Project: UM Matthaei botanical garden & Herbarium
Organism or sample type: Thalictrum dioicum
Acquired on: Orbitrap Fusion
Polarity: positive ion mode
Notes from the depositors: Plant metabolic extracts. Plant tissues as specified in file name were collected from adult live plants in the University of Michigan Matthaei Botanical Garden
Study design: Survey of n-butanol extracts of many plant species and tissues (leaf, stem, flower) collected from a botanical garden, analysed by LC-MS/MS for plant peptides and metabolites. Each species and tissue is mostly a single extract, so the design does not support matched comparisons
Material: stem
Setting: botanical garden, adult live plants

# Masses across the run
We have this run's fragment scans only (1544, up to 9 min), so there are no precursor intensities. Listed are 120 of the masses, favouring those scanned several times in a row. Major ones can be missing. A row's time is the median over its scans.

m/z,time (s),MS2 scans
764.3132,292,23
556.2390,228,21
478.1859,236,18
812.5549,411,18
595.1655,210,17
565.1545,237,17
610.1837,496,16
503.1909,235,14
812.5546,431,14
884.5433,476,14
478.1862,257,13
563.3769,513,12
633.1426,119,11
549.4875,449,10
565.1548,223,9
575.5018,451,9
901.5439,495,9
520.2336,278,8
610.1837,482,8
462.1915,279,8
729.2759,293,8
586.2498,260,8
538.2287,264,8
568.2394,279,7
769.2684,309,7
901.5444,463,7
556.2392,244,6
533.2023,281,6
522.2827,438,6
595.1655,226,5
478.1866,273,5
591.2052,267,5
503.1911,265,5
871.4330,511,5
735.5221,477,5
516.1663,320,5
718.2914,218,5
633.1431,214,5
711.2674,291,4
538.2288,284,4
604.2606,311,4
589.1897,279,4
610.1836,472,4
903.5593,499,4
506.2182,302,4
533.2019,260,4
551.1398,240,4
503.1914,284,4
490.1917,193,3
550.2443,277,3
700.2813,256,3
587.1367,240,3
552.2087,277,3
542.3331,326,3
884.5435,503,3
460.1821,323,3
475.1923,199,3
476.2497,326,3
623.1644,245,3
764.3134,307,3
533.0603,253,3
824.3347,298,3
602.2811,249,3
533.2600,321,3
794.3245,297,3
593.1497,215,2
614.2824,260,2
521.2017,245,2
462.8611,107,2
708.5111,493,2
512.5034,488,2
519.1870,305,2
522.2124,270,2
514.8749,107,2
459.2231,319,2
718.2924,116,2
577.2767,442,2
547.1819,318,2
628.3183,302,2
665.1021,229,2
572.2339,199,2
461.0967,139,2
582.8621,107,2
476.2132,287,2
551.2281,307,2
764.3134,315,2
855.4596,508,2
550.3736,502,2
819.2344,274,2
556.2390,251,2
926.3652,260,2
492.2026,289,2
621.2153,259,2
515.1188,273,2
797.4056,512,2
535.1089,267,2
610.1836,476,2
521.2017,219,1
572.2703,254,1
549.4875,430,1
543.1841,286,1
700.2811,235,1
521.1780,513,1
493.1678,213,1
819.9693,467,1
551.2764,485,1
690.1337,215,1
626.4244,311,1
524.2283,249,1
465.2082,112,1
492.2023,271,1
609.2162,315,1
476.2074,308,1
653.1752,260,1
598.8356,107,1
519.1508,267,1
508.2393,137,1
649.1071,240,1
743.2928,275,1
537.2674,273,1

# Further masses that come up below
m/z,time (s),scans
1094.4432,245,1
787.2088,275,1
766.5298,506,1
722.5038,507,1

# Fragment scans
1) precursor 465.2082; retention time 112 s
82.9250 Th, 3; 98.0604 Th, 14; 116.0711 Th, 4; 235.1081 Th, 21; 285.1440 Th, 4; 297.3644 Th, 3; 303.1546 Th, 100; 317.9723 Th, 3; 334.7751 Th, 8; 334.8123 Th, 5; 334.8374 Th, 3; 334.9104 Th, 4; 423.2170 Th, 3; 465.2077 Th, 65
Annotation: Tentatively COC1=C(NC(CCC(N)=O)COC2OC(CO)C(O)C(O)C2O)CC(O)(CO)CC1=O or a related isomer (C19H32N2O11, [M+H]+). Estimated probability 0.51.
Fragment ions: 465.2077 C19H33N2O11+ (precursor); 303.1546 C13H23N2O6+; 235.1081 C12H15N2O3+; 116.0711 C5H10NO2+; 98.0604 C5H8NO+
Candidates for C19H32N2O11 [M+H]+, with the chance of each: COC1=C(NC(CCC(N)=O)COC2OC(CO)C(O)C(O)C2O)CC(O)(CO)CC1=O 0.38; COC1=C(NC(CCC(N)=O)COC2C(CO)OC(O)C(O)C2O)CC(O)(CO)CC1=O 0.18; COC1=C(NC(CO)CCC(N)=O)CC(CO)(OC2C(CO)OC(O)C(O)C2O)CC1=O 0.03; not listed 0.41

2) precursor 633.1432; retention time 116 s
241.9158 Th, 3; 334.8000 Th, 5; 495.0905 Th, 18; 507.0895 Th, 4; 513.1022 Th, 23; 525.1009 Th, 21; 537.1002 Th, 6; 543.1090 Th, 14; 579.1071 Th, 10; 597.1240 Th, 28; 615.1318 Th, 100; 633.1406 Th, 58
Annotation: Luteolin 6-C-glucoside 8-C-arabinoside, O=c1cc(-c2ccc(O)c(O)c2)oc2c(C3OC(CO)C(O)C(O)C3O)c(O)c(C3OC(CO)C(O)C(O)C3O)c(O)c12 or a close isomer (C27H30O16, [M+Na]+). Estimated probability 0.91. Class: Flavonoids.
Fragment ions: 633.1406 C27H30NaO16+ (precursor); 615.1318 C27H28NaO15+ (H2O lost); 525.1009 C24H22NaO12+; 495.0905 C23H20NaO11+
Candidates for C27H30O16 [M+Na]+, with the chance of each: Luteolin 6-C-glucoside 8-C-arabinoside, O=c1cc(-c2ccc(O)c(O)c2)oc2c(C3OC(CO)C(O)C(O)C3O)c(O)c(C3OC(CO)C(O)C(O)C3O)c(O)c12 0.42; not listed 0.58

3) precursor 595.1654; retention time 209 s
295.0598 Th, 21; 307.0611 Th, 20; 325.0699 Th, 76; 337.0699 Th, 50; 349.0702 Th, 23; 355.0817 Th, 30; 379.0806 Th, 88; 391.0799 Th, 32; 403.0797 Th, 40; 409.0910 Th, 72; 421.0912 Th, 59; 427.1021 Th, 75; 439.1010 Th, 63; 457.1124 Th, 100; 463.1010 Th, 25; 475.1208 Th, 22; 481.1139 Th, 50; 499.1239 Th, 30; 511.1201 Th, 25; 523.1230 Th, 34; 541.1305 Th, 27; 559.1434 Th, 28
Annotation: Level 2: Vicenin 2 | C27H30O15 | [M+H]+ | O=c1cc(-c2ccc(O)cc2)oc2c(C3OC(CO)C(O)C(O)C3O)c(O)c(C3OC(CO)C(O)C(O)C3O)c(O)c12.
Fragment ions: 559.1434 C27H27O13+ (2 H2O lost); 523.1230 C27H23O11+; 499.1239 C25H23O11+; 481.1139 C25H21O10+; 457.1124 C23H21O10+; 427.1021 C22H19O9+; 355.0817 C19H15O7+; 337.0699 C19H13O6+; 325.0699 C18H13O6+; 307.0611 C18H11O5+; 295.0598 C17H11O5+

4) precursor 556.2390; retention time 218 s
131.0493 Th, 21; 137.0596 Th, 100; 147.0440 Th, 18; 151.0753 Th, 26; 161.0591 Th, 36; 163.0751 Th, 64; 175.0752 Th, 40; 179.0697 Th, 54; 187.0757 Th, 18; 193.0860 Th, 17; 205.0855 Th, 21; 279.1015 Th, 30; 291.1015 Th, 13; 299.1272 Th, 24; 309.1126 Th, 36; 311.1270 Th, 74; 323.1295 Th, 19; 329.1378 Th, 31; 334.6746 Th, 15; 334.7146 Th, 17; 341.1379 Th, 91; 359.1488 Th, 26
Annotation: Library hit: COc1ccc(C(OC2OC(CO)C(O)C(O)C2O)C(CO)Oc2ccc(C=CCO)cc2OC)cc1O; C26H34O12; [M+NH4]+. A positional isomer or stereoisomer could give the same spectrum.
Fragment ions: 359.1488 C20H23O6+; 329.1378 C19H21O5+; 291.1015 C19H15O3+; 279.1015 C18H15O3+; 205.0855 C12H13O3+; 193.0860 C11H13O3+; 187.0757 C12H11O2+; 179.0697 C10H11O3+; 175.0752 C11H11O2+; 163.0751 C10H11O2+; 161.0591 C10H9O2+; 151.0753 C9H11O2+; 147.0440 C9H7O2+; 137.0596 C8H9O2+; 131.0493 C9H7O+

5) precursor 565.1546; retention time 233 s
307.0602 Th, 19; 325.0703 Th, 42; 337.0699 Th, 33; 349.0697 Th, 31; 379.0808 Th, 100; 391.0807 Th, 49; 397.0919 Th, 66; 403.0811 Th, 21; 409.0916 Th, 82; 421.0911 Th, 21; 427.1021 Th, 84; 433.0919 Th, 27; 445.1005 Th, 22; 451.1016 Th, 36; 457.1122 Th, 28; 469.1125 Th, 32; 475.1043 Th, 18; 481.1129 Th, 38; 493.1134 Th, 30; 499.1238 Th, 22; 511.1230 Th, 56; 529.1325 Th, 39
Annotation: [M+H]+, C26H28O14, O=c1cc(-c2ccc(O)cc2)oc2c(C3OC(CO)C(O)C(O)C3O)c(O)c(C3OCC(O)C(O)C3O)c(O)c12, Isoschaftoside [level 2] Ambiguous: Schaftoside (O=c1cc(-c2ccc(O)cc2)oc2c(C3OCC(O)C(O)C3O)c(O)c(C3OC(CO)C(O)C(O)C3O)c(O)c12) fits too.
Fragment ions: 511.1230 C26H23O11+ (3 H2O lost); 499.1238 C25H23O11+; 493.1134 C26H21O10+; 481.1129 C25H21O10+; 475.1043 C26H19O9+; 469.1125 C24H21O10+; 457.1122 C23H21O10+; 451.1016 C24H19O9+; 433.0919 C24H17O8+; 427.1021 C22H19O9+; 421.0911 C23H17O8+; 403.0811 C23H15O7+; 397.0919 C21H17O8+; 337.0699 C19H13O6+; 325.0703 C18H13O6+; 307.0602 C18H11O5+

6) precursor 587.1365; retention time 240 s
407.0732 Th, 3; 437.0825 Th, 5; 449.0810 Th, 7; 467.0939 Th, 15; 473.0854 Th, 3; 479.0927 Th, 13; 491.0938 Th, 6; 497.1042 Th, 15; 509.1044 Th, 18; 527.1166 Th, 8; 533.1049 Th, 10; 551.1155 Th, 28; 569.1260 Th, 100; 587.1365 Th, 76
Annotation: Comes out with scan 5, and the two masses fit one molecule, C26H28O14, as [M+H]+ there and [M+Na]+ here. Without that clue: Tentative: Schaftoside (C26H28O14, [M+Na]+), O=c1cc(-c2ccc(O)cc2)oc2c(C3OCC(O)C(O)C3O)c(O)c(C3OC(CO)C(O)C(O)C3O)c(O)c12, or a close isomer. Ambiguous: Isoschaftoside (O=c1cc(-c2ccc(O)cc2)oc2c(C3OC(CO)C(O)C(O)C3O)c(O)c(C3OCC(O)C(O)C3O)c(O)c12) fits too.
Fragment ions: 587.1365 C26H28NaO14+ (precursor); 569.1260 C26H26NaO13+ (H2O lost); 527.1166 C24H24NaO12+ (C2H4O2 lost); 509.1044 C24H22NaO11+ (C2H6O3 lost); 467.0939 C22H20NaO10+; 407.0732 C20H16NaO8+

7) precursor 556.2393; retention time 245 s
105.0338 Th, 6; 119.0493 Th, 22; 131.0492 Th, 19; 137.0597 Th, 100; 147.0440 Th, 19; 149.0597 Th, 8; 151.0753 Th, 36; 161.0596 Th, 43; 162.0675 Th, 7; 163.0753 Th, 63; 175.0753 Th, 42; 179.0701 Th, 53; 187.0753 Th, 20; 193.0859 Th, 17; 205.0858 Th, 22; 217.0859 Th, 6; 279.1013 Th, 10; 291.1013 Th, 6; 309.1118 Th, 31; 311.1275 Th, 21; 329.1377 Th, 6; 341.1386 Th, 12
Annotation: Tentatively COc1cc(C(OC2OC(CO)C(O)C(O)C2O)C(CO)Oc2ccc(C=CCO)cc2OC)ccc1O or a related isomer (C26H34O12, [M+NH4]+). Estimated probability 0.53.
Fragment ions: 329.1377 C19H21O5+; 291.1013 C19H15O3+; 279.1013 C18H15O3+; 217.0859 C13H13O3+; 205.0858 C12H13O3+; 193.0859 C11H13O3+; 187.0753 C12H11O2+; 179.0701 C10H11O3+; 175.0753 C11H11O2+; 163.0753 C10H11O2+; 161.0596 C10H9O2+; 151.0753 C9H11O2+; 149.0597 C9H9O2+; 147.0440 C9H7O2+; 137.0597 C8H9O2+; 131.0492 C9H7O+; 119.0493 C8H7O+; 105.0338 C7H5O+

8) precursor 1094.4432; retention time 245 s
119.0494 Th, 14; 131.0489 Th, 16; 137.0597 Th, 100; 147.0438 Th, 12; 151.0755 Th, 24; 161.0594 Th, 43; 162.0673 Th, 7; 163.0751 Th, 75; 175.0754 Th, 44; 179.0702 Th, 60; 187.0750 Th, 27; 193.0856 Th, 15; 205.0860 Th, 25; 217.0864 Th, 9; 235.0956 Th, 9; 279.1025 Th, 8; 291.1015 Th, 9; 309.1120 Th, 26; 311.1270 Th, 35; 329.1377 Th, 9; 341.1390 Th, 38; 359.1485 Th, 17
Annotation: Appears at about the same time as scan 7, and the two masses fit one molecule, C26H34O12, as [M+NH4]+ there and [2M+NH4]+ here. Tentatively COc1cc(C(OC2OC(CO)C(O)C(O)C2O)C(CO)Oc2ccc(C=CCO)cc2OC)ccc1O or a related isomer (C26H34O12, [2M+NH4]+). Another ion of the same compound would help confirm this. Estimated probability 0.50.
Fragment ions: 359.1485 C20H23O6+; 341.1390 C20H21O5+; 329.1377 C19H21O5+; 309.1120 C19H17O4+; 291.1015 C19H15O3+; 279.1025 C18H15O3+; 217.0864 C13H13O3+; 205.0860 C12H13O3+; 193.0856 C11H13O3+; 187.0750 C12H11O2+; 179.0702 C10H11O3+; 175.0754 C11H11O2+; 163.0751 C10H11O2+; 161.0594 C10H9O2+; 151.0755 C9H11O2+; 147.0438 C9H7O2+; 137.0597 C8H9O2+; 131.0489 C9H7O+; 119.0494 C8H7O+

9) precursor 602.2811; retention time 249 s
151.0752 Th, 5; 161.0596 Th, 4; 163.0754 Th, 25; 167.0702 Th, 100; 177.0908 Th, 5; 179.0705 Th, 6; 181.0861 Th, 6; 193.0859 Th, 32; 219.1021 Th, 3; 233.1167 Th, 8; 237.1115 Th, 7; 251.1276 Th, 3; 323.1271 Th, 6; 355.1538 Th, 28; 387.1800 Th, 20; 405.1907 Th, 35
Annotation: Tentatively COc1cc(CC(CO)C(COC2OC(CO)C(O)C(O)C2O)Cc2cc(OC)c(O)c(OC)c2)cc(OC)c1O or a related isomer (C28H40O13, [M+NH4]+). Estimated probability 0.51.
Fragment ions: 405.1907 C22H29O7+; 323.1271 C20H19O4+; 237.1115 C13H17O4+; 233.1167 C14H17O3+; 193.0859 C11H13O3+; 181.0861 C10H13O3+; 179.0705 C10H11O3+; 177.0908 C11H13O2+; 167.0702 C9H11O3+; 163.0754 C10H11O2+; 161.0596 C10H9O2+; 151.0752 C9H11O2+
Candidates for C28H40O13 [M+NH4]+, with the chance of each: COc1cc(CC(CO)C(COC2OC(CO)C(O)C(O)C2O)Cc2cc(OC)c(O)c(OC)c2)cc(OC)c1O 0.23; COCC(Cc1cc(OC)c(O)c(OC)c1)C(COC1OC(CO)C(O)C(O)C1O)Cc1cc(O)c(O)c(OC)c1 0.04; COc1cc(CC(CO)C(CO)Cc2cc(OC)c(OC3OC(CO)C(O)C(O)C3O)c(OC)c2)cc(OC)c1O 0.03; not listed 0.70

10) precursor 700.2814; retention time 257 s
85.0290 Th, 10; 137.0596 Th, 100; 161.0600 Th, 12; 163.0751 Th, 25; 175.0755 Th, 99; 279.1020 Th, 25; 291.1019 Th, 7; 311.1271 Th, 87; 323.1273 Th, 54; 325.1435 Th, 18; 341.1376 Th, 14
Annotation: Tentatively COc1cc(C2Oc3c(OC)cc(C=CCOC4OC(CO)C(O)C(O)C4O)cc3C2CO)ccc1OC1OC(CO)C(O)C(O)C1O or a related isomer (C32H42O16, [M+NH4]+). Estimated probability 0.53. Class: 2-arylbenzofuran flavonoids.
Fragment ions: 341.1376 C20H21O5+; 325.1435 C20H21O4+; 323.1273 C20H19O4+; 311.1271 C19H19O4+; 291.1019 C19H15O3+; 279.1020 C18H15O3+; 175.0755 C11H11O2+; 163.0751 C10H11O2+; 161.0600 C10H9O2+; 137.0596 C8H9O2+; 85.0290 C4H5O2+

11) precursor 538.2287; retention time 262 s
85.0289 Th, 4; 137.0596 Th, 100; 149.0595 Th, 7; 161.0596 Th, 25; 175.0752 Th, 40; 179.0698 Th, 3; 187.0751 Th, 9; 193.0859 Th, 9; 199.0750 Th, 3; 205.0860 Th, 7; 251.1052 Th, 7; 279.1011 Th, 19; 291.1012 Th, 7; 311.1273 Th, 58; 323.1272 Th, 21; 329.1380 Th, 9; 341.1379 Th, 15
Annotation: C26H32O11, seen as [M+NH4]+. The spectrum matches Dehydrodiconiferyl alcohol 4-O-beta-D-glucopyranoside, COc1cc(C2Oc3c(OC)cc(C=CCO)cc3C2CO)ccc1OC1OC(CO)C(O)C(O)C1O (MSI level 2). A positional isomer or stereoisomer could give the same spectrum.
Fragment ions: 341.1379 C20H21O5+; 329.1380 C19H21O5+; 311.1273 C19H19O4+; 291.1012 C19H15O3+; 279.1011 C18H15O3+; 205.0860 C12H13O3+; 199.0750 C13H11O2+; 193.0859 C11H13O3+; 187.0751 C12H11O2+; 175.0752 C11H11O2+; 161.0596 C10H9O2+; 149.0595 C9H9O2+; 137.0596 C8H9O2+; 85.0289 C4H5O2+

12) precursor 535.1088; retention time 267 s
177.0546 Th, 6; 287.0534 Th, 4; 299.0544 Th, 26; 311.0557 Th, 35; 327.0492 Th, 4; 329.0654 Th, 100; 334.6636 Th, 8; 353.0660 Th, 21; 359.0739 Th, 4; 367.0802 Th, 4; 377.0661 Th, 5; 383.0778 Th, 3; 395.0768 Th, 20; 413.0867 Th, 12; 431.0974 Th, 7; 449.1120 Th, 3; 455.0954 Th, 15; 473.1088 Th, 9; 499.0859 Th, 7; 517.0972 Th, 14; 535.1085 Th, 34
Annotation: Tentatively O=C(O)CC(=O)OC1C(c2c(O)cc(O)c3c(=O)cc(-c4ccc(O)c(O)c4)oc23)OC(CO)C(O)C1O or a related isomer (C24H22O14, [M+H]+). Estimated probability 0.51.
Fragment ions: 535.1085 C24H23O14+ (precursor); 517.0972 C24H21O13+ (H2O lost); 499.0859 C24H19O12+ (2 H2O lost); 473.1088 C23H21O11+ (CH2O3 lost); 431.0974 C21H19O10+; 413.0867 C21H17O9+; 395.0768 C21H15O8+; 377.0661 C21H13O7+; 353.0660 C19H13O7+; 329.0654 C17H13O7+; 327.0492 C17H11O7+; 311.0557 C17H11O6+; 299.0544 C16H11O6+; 177.0546 C10H9O3+
Candidates for C24H22O14 [M+H]+, with the chance of each: O=C(O)CC(=O)OC1C(c2c(O)cc(O)c3c(=O)cc(-c4ccc(O)c(O)c4)oc23)OC(CO)C(O)C1O 0.35; O=C(O)CC(=O)OCC1OC(c2c(O)cc3oc(-c4ccc(O)c(O)c4)cc(=O)c3c2O)C(O)C(O)C1O 0.10; O=C(O)CC(=O)OC1C(c2c(O)cc3oc(-c4ccc(O)c(O)c4)cc(=O)c3c2O)OC(CO)C(O)C1O (in silico) 0.03; not listed 0.52

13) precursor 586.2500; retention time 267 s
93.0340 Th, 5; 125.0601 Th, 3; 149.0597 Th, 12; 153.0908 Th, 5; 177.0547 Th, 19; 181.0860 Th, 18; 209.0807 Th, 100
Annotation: Tentatively Citrusin B, COc1cc(C(O)C(CO)Oc2c(OC)cc(C=CCO)cc2OC)ccc1OC1OC(CO)C(O)C(O)C1O or a related isomer (C27H36O13, [M+NH4]+). Estimated probability 0.52.
Fragment ions: 209.0807 C11H13O4+; 181.0860 C10H13O3+; 177.0547 C10H9O3+; 153.0908 C9H13O2+; 149.0597 C9H9O2+; 93.0340 C6H5O+
Candidates for C27H36O13 [M+NH4]+, with the chance of each: Citrusin B, COc1cc(C(O)C(CO)Oc2c(OC)cc(C=CCO)cc2OC)ccc1OC1OC(CO)C(O)C(O)C1O 0.30; Guaiacylglycerol beta-sinapyl ether 7-O-glucoside, COc1cc(C(OC2OC(CO)C(O)C(O)C2O)C(CO)Oc2c(OC)cc(C=CCO)cc2OC)ccc1O 0.11; COc1cc(C(O)C(CO)Oc2c(OC)cc(C=CCOC3OC(CO)C(O)C(O)C3O)cc2OC)ccc1O 0.03; not listed 0.56

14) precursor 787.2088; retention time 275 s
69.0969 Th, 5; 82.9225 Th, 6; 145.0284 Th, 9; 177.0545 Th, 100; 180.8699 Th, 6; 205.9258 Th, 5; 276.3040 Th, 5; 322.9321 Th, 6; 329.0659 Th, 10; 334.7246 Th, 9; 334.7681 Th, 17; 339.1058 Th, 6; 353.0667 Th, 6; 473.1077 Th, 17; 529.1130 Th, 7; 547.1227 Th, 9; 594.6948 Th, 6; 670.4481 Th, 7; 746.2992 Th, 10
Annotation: Tentatively COc1cc(C=CC(=O)OCC2OC(OC3C(c4c(O)cc5oc(-c6ccc(O)c(O)c6)cc(=O)c5c4O)OC(CO)C(O)C3O)C(O)C(O)C2O)ccc1O or a related isomer (C37H38O19, [M+H]+). Estimated probability 0.69.
Fragment ions: 547.1227 C29H23O11+; 529.1130 C29H21O10+; 473.1077 C23H21O11+; 353.0667 C19H13O7+; 329.0659 C17H13O7+; 177.0545 C10H9O3+; 145.0284 C9H5O2+

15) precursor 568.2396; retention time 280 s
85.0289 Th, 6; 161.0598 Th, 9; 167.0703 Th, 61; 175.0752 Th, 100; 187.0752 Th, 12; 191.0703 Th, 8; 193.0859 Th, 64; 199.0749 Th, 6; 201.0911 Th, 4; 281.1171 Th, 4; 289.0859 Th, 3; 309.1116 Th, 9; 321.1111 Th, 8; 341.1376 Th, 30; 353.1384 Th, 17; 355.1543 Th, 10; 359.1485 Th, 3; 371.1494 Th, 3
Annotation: Tentatively COc1cc(C2Oc3c(OC)cc(C=CCO)cc3C2COC2OC(CO)C(O)C(O)C2O)cc(OC)c1O or a related isomer (C27H34O12, [M+NH4]+). Estimated probability 0.52. Class: 2-arylbenzofuran flavonoids.
Fragment ions: 355.1543 C21H23O5+; 341.1376 C20H21O5+; 309.1116 C19H17O4+; 201.0911 C13H13O2+; 199.0749 C13H11O2+; 193.0859 C11H13O3+; 191.0703 C11H11O3+; 187.0752 C12H11O2+; 175.0752 C11H11O2+; 167.0703 C9H11O3+; 161.0598 C10H9O2+; 85.0289 C4H5O2+

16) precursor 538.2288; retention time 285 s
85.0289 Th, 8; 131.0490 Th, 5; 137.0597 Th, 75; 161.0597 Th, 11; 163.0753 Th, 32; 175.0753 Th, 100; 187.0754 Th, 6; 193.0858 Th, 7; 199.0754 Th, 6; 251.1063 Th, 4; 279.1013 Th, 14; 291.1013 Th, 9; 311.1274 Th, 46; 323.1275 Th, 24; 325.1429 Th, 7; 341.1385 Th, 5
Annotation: Tentatively COc1cc(C2Oc3c(OC)cc(C=CCO)cc3C2COC2OC(CO)C(O)C(O)C2O)ccc1O or a related isomer (C26H32O11, [M+NH4]+). Estimated probability 0.52. Class: 2-arylbenzofuran flavonoids.
Fragment ions: 341.1385 C20H21O5+; 325.1429 C20H21O4+; 311.1274 C19H19O4+; 291.1013 C19H15O3+; 279.1013 C18H15O3+; 199.0754 C13H11O2+; 193.0858 C11H13O3+; 187.0754 C12H11O2+; 175.0753 C11H11O2+; 163.0753 C10H11O2+; 161.0597 C10H9O2+; 137.0597 C8H9O2+; 131.0490 C9H7O+; 85.0289 C4H5O2+

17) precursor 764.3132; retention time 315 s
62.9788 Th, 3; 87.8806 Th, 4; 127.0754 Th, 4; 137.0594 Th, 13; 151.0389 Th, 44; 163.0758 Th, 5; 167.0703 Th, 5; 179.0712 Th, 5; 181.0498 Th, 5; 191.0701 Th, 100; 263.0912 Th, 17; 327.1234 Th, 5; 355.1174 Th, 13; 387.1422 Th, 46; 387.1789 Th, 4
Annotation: Tentatively COc1cc(C2OC(c3cc(OC)c(OC(CO)C(O)c4ccc(OC5OC(CO)C(O)C(O)C5O)c(OC)c4)c(OC)c3)C3COCC23)ccc1O or a related isomer (C37H46O16, [M+NH4]+). Estimated probability 0.52.
Fragment ions: 355.1174 C20H19O6+; 327.1234 C19H19O5+; 263.0912 C14H15O5+; 191.0701 C11H11O3+; 181.0498 C9H9O4+; 179.0712 C10H11O3+; 167.0703 C9H11O3+; 163.0758 C10H11O2+; 151.0389 C8H7O3+; 137.0594 C8H9O2+

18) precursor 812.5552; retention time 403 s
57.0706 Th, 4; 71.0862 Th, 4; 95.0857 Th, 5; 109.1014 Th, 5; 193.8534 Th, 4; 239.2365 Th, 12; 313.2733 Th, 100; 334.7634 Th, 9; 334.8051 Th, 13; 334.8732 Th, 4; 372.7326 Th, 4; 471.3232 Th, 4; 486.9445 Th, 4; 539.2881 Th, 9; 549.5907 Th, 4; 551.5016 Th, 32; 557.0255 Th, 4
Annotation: Lipid: SQDG 16:0_16:0 (C41H78O12S, [M+NH4]+). Branching and the place of the chain on the backbone are not determined.
Fragment ions: 539.2881 C25H47O10S+; 313.2733 C19H37O3+; 239.2365 C16H31O+; 109.1014 C8H13+; 95.0857 C7H11+

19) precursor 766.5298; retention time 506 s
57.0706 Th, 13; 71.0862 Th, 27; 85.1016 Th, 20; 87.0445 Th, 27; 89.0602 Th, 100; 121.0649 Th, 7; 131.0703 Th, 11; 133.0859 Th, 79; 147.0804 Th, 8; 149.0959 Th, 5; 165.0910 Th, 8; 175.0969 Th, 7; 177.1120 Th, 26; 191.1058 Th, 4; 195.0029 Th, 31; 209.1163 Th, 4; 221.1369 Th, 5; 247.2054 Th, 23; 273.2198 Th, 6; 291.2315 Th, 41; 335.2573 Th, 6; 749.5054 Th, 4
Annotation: Tentatively CCCCCCCCCc1ccc(OCCOCCOCCOCCOCCOCCOCCOCCOCCOCCOCCOCCO)cc1 or a related isomer (C39H72O13, [M+NH4]+). Estimated probability 0.52.
Fragment ions: 749.5054 C39H73O13+ (NH3 lost); 335.2573 C21H35O3+; 291.2315 C19H31O2+; 247.2054 C17H27O+; 177.1120 C8H17O4+; 175.0969 C8H15O4+; 165.0910 C10H13O2+; 149.0959 C10H13O+; 147.0804 C10H11O+; 133.0859 C6H13O3+; 131.0703 C6H11O3+; 121.0649 C8H9O+; 89.0602 C4H9O2+; 87.0445 C4H7O2+; 85.1016 C6H13+; 71.0862 C5H11+; 57.0706 C4H9+
Candidates for C39H72O13 [M+NH4]+, with the chance of each: CCCCCCCCCc1ccc(OCCOCCOCCOCCOCCOCCOCCOCCOCCOCCOCCOCCO)cc1 0.33; CCCCCCC(C)(C)c1ccc(OCCOCCOCCOCCOCCOCCOCCOCCOCCOCCOCCOCCO)cc1 0.04; not listed 0.63

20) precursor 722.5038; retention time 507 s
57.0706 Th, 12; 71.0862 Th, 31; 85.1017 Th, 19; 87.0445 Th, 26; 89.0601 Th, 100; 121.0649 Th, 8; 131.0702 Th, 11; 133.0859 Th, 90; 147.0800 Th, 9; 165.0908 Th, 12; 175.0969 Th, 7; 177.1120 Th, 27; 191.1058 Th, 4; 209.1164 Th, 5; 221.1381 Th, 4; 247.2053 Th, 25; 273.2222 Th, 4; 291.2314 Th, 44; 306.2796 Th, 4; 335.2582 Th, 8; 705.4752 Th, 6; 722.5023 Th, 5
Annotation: Tentatively CCCCCCCCCc1ccc(OCCOCCOCCOCCOCCOCCOCCOCCOCCOCCOCCO)cc1 or a related isomer (C37H68O12, [M+NH4]+). Estimated probability 0.52.
Fragment ions: 722.5023 C37H72NO12+ (precursor); 335.2582 C21H35O3+; 291.2314 C19H31O2+; 273.2222 C19H29O+; 247.2053 C17H27O+; 221.1381 C10H21O5+; 209.1164 C12H17O3+; 177.1120 C8H17O4+; 175.0969 C8H15O4+; 165.0908 C10H13O2+; 147.0800 C10H11O+; 133.0859 C6H13O3+; 131.0702 C6H11O3+; 121.0649 C8H9O+; 89.0601 C4H9O2+; 87.0445 C4H7O2+; 85.1017 C6H13+; 71.0862 C5H11+; 57.0706 C4H9+
Candidates for C37H68O12 [M+NH4]+, with the chance of each: CCCCCCCCCc1ccc(OCCOCCOCCOCCOCCOCCOCCOCCOCCOCCOCCO)cc1 0.37; CCCCCCC(C)(C)c1ccc(OCCOCCOCCOCCOCCOCCOCCOCCOCCOCCOCCO)cc1 0.11; CCC(C)CCC(CC)c1ccc(OCCOCCOCCOCCOCCOCCOCCOCCOCCOCCOCCO)cc1 0.06; not listed 0.46

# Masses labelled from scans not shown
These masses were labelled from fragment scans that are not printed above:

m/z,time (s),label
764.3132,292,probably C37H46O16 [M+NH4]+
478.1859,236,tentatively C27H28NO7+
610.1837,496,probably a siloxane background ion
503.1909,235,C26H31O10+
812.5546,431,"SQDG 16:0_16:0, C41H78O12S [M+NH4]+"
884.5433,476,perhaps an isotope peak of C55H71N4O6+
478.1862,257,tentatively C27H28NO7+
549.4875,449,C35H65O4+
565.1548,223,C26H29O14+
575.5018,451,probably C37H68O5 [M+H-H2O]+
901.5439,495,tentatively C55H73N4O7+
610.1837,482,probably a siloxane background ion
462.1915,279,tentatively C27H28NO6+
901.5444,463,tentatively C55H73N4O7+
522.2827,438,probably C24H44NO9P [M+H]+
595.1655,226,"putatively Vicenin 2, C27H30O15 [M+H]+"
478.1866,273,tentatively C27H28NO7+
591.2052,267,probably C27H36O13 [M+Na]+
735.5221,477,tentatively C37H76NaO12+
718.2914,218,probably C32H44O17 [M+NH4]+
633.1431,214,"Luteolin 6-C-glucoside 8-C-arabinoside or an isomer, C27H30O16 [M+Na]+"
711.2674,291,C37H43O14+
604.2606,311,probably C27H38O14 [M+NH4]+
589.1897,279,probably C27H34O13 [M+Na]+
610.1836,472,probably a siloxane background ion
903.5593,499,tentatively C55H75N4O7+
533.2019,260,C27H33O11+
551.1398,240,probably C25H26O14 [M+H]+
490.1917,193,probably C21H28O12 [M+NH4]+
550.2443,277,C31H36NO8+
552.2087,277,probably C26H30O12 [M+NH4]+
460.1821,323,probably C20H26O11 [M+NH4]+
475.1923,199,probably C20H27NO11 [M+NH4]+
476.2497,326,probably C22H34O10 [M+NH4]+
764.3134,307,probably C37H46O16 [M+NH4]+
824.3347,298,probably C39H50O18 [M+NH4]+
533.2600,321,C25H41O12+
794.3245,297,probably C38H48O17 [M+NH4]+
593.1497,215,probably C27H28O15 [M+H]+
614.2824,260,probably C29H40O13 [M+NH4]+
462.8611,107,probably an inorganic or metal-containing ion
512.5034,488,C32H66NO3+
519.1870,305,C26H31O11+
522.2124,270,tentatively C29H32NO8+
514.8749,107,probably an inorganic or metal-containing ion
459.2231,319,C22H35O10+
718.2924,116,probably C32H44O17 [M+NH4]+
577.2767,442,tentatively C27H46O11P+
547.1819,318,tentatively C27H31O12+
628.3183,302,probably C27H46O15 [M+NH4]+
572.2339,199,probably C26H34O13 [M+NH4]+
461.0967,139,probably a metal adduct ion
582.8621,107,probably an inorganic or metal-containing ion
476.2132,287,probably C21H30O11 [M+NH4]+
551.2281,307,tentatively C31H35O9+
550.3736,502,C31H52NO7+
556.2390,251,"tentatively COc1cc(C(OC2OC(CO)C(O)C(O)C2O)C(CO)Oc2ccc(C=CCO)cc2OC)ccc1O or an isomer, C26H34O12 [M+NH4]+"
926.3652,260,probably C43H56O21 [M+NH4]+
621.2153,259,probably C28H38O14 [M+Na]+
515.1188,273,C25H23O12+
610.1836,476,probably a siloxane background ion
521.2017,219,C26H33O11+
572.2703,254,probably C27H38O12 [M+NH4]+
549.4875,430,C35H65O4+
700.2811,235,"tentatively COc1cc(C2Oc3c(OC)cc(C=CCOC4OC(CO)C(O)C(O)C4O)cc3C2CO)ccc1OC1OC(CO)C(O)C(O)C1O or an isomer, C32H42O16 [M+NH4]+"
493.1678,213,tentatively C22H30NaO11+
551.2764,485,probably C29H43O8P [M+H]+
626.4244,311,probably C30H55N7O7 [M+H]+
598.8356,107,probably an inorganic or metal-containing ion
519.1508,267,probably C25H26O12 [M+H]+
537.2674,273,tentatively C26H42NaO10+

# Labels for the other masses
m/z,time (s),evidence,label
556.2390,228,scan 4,"putatively COc1ccc(C(OC2OC(CO)C(O)C(O)C2O)C(CO)Oc2ccc(C=CCO)cc2OC)cc1O or an isomer, C26H34O12 [M+NH4]+"
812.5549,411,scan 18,"SQDG 16:0_16:0, C41H78O12S [M+NH4]+"
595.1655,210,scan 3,"putatively Vicenin 2, C27H30O15 [M+H]+"
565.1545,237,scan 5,"putatively Isoschaftoside or an isomer, C26H28O14 [M+H]+"
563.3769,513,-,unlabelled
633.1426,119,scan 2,"Luteolin 6-C-glucoside 8-C-arabinoside or an isomer, C27H30O16 [M+Na]+"
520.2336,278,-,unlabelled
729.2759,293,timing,probably [M+H-H2O]+ of the molecule that gives 764.3132 (C37H46O16)
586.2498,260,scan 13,"tentatively Citrusin B or an isomer, C27H36O13 [M+NH4]+"
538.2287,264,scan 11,"putatively Dehydrodiconiferyl alcohol 4-O-beta-D-glucopyranoside or an isomer, C26H32O11 [M+NH4]+"
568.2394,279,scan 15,"tentatively COc1cc(C2Oc3c(OC)cc(C=CCO)cc3C2COC2OC(CO)C(O)C(O)C2O)cc(OC)c1O or an isomer, C27H34O12 [M+NH4]+"
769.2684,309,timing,probably [M+Na]+ of the molecule that gives 764.3134 (C37H46O16)
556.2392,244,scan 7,"tentatively COc1cc(C(OC2OC(CO)C(O)C(O)C2O)C(CO)Oc2ccc(C=CCO)cc2OC)ccc1O or an isomer, C26H34O12 [M+NH4]+"
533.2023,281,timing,probably [M+H-H2O]+ of the molecule that gives 568.2394 (C27H34O12)
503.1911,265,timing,probably [M+H-H2O]+ of the molecule that gives 538.2287 (C26H32O11)
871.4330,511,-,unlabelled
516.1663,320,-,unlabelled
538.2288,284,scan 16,"tentatively COc1cc(C2Oc3c(OC)cc(C=CCO)cc3C2COC2OC(CO)C(O)C(O)C2O)ccc1O or an isomer, C26H32O11 [M+NH4]+"
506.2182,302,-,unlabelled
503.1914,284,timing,probably [M+H-H2O]+ of the molecule that gives 538.2288 (C26H32O11)
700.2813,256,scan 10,"tentatively COc1cc(C2Oc3c(OC)cc(C=CCOC4OC(CO)C(O)C(O)C4O)cc3C2CO)ccc1OC1OC(CO)C(O)C(O)C1O or an isomer, C32H42O16 [M+NH4]+"
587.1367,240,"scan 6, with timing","tentatively Schaftoside or an isomer, C26H28O14 [M+Na]+, though it may just be [M+Na]+ of the molecule that gives 565.1545 (putatively Isoschaftoside or an isomer)"
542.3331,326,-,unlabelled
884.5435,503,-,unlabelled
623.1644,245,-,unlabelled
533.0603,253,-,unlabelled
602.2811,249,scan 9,"tentatively COc1cc(CC(CO)C(COC2OC(CO)C(O)C(O)C2O)Cc2cc(OC)c(O)c(OC)c2)cc(OC)c1O or an isomer, C28H40O13 [M+NH4]+"
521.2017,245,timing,probably [M+H-H2O]+ of the molecule that gives 556.2392 (C26H34O12)
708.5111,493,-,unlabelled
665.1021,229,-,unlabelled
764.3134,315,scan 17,"tentatively COc1cc(C2OC(c3cc(OC)c(OC(CO)C(O)c4ccc(OC5OC(CO)C(O)C(O)C5O)c(OC)c4)c(OC)c3)C3COCC23)ccc1O or an isomer, C37H46O16 [M+NH4]+"
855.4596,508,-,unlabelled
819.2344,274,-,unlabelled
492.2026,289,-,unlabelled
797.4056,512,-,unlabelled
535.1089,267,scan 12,"tentatively O=C(O)CC(=O)OC1C(c2c(O)cc(O)c3c(=O)cc(-c4ccc(O)c(O)c4)oc23)OC(CO)C(O)C1O or an isomer, C24H22O14 [M+H]+"
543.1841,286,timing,probably [M+Na]+ of the molecule that gives 538.2288 (C26H32O11)
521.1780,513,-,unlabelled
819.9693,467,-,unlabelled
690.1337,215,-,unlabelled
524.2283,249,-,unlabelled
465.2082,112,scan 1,"tentatively COC1=C(NC(CCC(N)=O)COC2OC(CO)C(O)C(O)C2O)CC(O)(CO)CC1=O or an isomer, C19H32N2O11 [M+H]+"
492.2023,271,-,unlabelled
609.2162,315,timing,probably [M+Na]+ of the molecule that gives 604.2606 (C27H38O14)
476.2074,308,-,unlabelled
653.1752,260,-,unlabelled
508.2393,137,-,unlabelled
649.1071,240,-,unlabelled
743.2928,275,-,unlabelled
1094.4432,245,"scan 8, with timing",probably [2M+NH4]+ of the molecule that gives 556.2392 (C26H34O12)
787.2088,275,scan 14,"tentatively COc1cc(C=CC(=O)OCC2OC(OC3C(c4c(O)cc5oc(-c6ccc(O)c(O)c6)cc(=O)c5c4O)OC(CO)C(O)C3O)C(O)C(O)C2O)ccc1O or an isomer, C37H38O19 [M+H]+"
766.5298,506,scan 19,"tentatively CCCCCCCCCc1ccc(OCCOCCOCCOCCOCCOCCOCCOCCOCCOCCOCCOCCO)cc1 or an isomer, C39H72O13 [M+NH4]+, usually a lab contaminant"
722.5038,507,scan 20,"tentatively CCCCCCCCCc1ccc(OCCOCCOCCOCCOCCOCCOCCOCCOCCOCCOCCO)cc1 or an isomer, C37H68O12 [M+NH4]+, usually a lab contaminant"

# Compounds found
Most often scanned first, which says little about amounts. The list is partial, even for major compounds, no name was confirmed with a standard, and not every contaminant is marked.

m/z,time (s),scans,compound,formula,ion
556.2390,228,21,putatively COc1ccc(C(OC2OC(CO)C(O)C(O)C2O)C(CO)Oc2ccc(C=CCO)cc2OC)cc1O or an isomer,C26H34O12,[M+NH4]+
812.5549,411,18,SQDG 16:0_16:0,C41H78O12S,[M+NH4]+
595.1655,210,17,putatively Vicenin 2,C27H30O15,[M+H]+
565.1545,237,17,putatively Isoschaftoside or an isomer,C26H28O14,[M+H]+
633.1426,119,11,Luteolin 6-C-glucoside 8-C-arabinoside or an isomer,C27H30O16,[M+Na]+
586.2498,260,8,tentatively Citrusin B or an isomer,C27H36O13,[M+NH4]+
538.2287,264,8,putatively Dehydrodiconiferyl alcohol 4-O-beta-D-glucopyranoside or an isomer,C26H32O11,[M+NH4]+
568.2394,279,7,tentatively COc1cc(C2Oc3c(OC)cc(C=CCO)cc3C2COC2OC(CO)C(O)C(O)C2O)cc(OC)c1O or an isomer,C27H34O12,[M+NH4]+
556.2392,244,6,tentatively COc1cc(C(OC2OC(CO)C(O)C(O)C2O)C(CO)Oc2ccc(C=CCO)cc2OC)ccc1O or an isomer,C26H34O12,[M+NH4]+
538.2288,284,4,tentatively COc1cc(C2Oc3c(OC)cc(C=CCO)cc3C2COC2OC(CO)C(O)C(O)C2O)ccc1O or an isomer,C26H32O11,[M+NH4]+
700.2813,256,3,tentatively COc1cc(C2Oc3c(OC)cc(C=CCOC4OC(CO)C(O)C(O)C4O)cc3C2CO)ccc1OC1OC(CO)C(O)C(O)C1O or an isomer,C32H42O16,[M+NH4]+
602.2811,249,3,tentatively COc1cc(CC(CO)C(COC2OC(CO)C(O)C(O)C2O)Cc2cc(OC)c(O)c(OC)c2)cc(OC)c1O or an isomer,C28H40O13,[M+NH4]+
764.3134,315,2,tentatively COc1cc(C2OC(c3cc(OC)c(OC(CO)C(O)c4ccc(OC5OC(CO)C(O)C(O)C5O)c(OC)c4)c(OC)c3)C3COCC23)ccc1O or an isomer,C37H46O16,[M+NH4]+
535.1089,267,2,tentatively O=C(O)CC(=O)OC1C(c2c(O)cc(O)c3c(=O)cc(-c4ccc(O)c(O)c4)oc23)OC(CO)C(O)C1O or an isomer,C24H22O14,[M+H]+
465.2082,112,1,tentatively COC1=C(NC(CCC(N)=O)COC2OC(CO)C(O)C(O)C2O)CC(O)(CO)CC1=O or an isomer,C19H32N2O11,[M+H]+
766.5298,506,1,"tentatively CCCCCCCCCc1ccc(OCCOCCOCCOCCOCCOCCOCCOCCOCCOCCOCCOCCO)cc1 or an isomer, usually a lab contaminant",C39H72O13,[M+NH4]+
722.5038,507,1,"tentatively CCCCCCCCCc1ccc(OCCOCCOCCOCCOCCOCCOCCOCCOCCOCCOCCO)cc1 or an isomer, usually a lab contaminant",C37H68O12,[M+NH4]+
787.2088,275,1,tentatively COc1cc(C=CC(=O)OCC2OC(OC3C(c4c(O)cc5oc(-c6ccc(O)c(O)c6)cc(=O)c5c4O)OC(CO)C(O)C3O)C(O)C(O)C2O)ccc1O or an isomer,C37H38O19,[M+H]+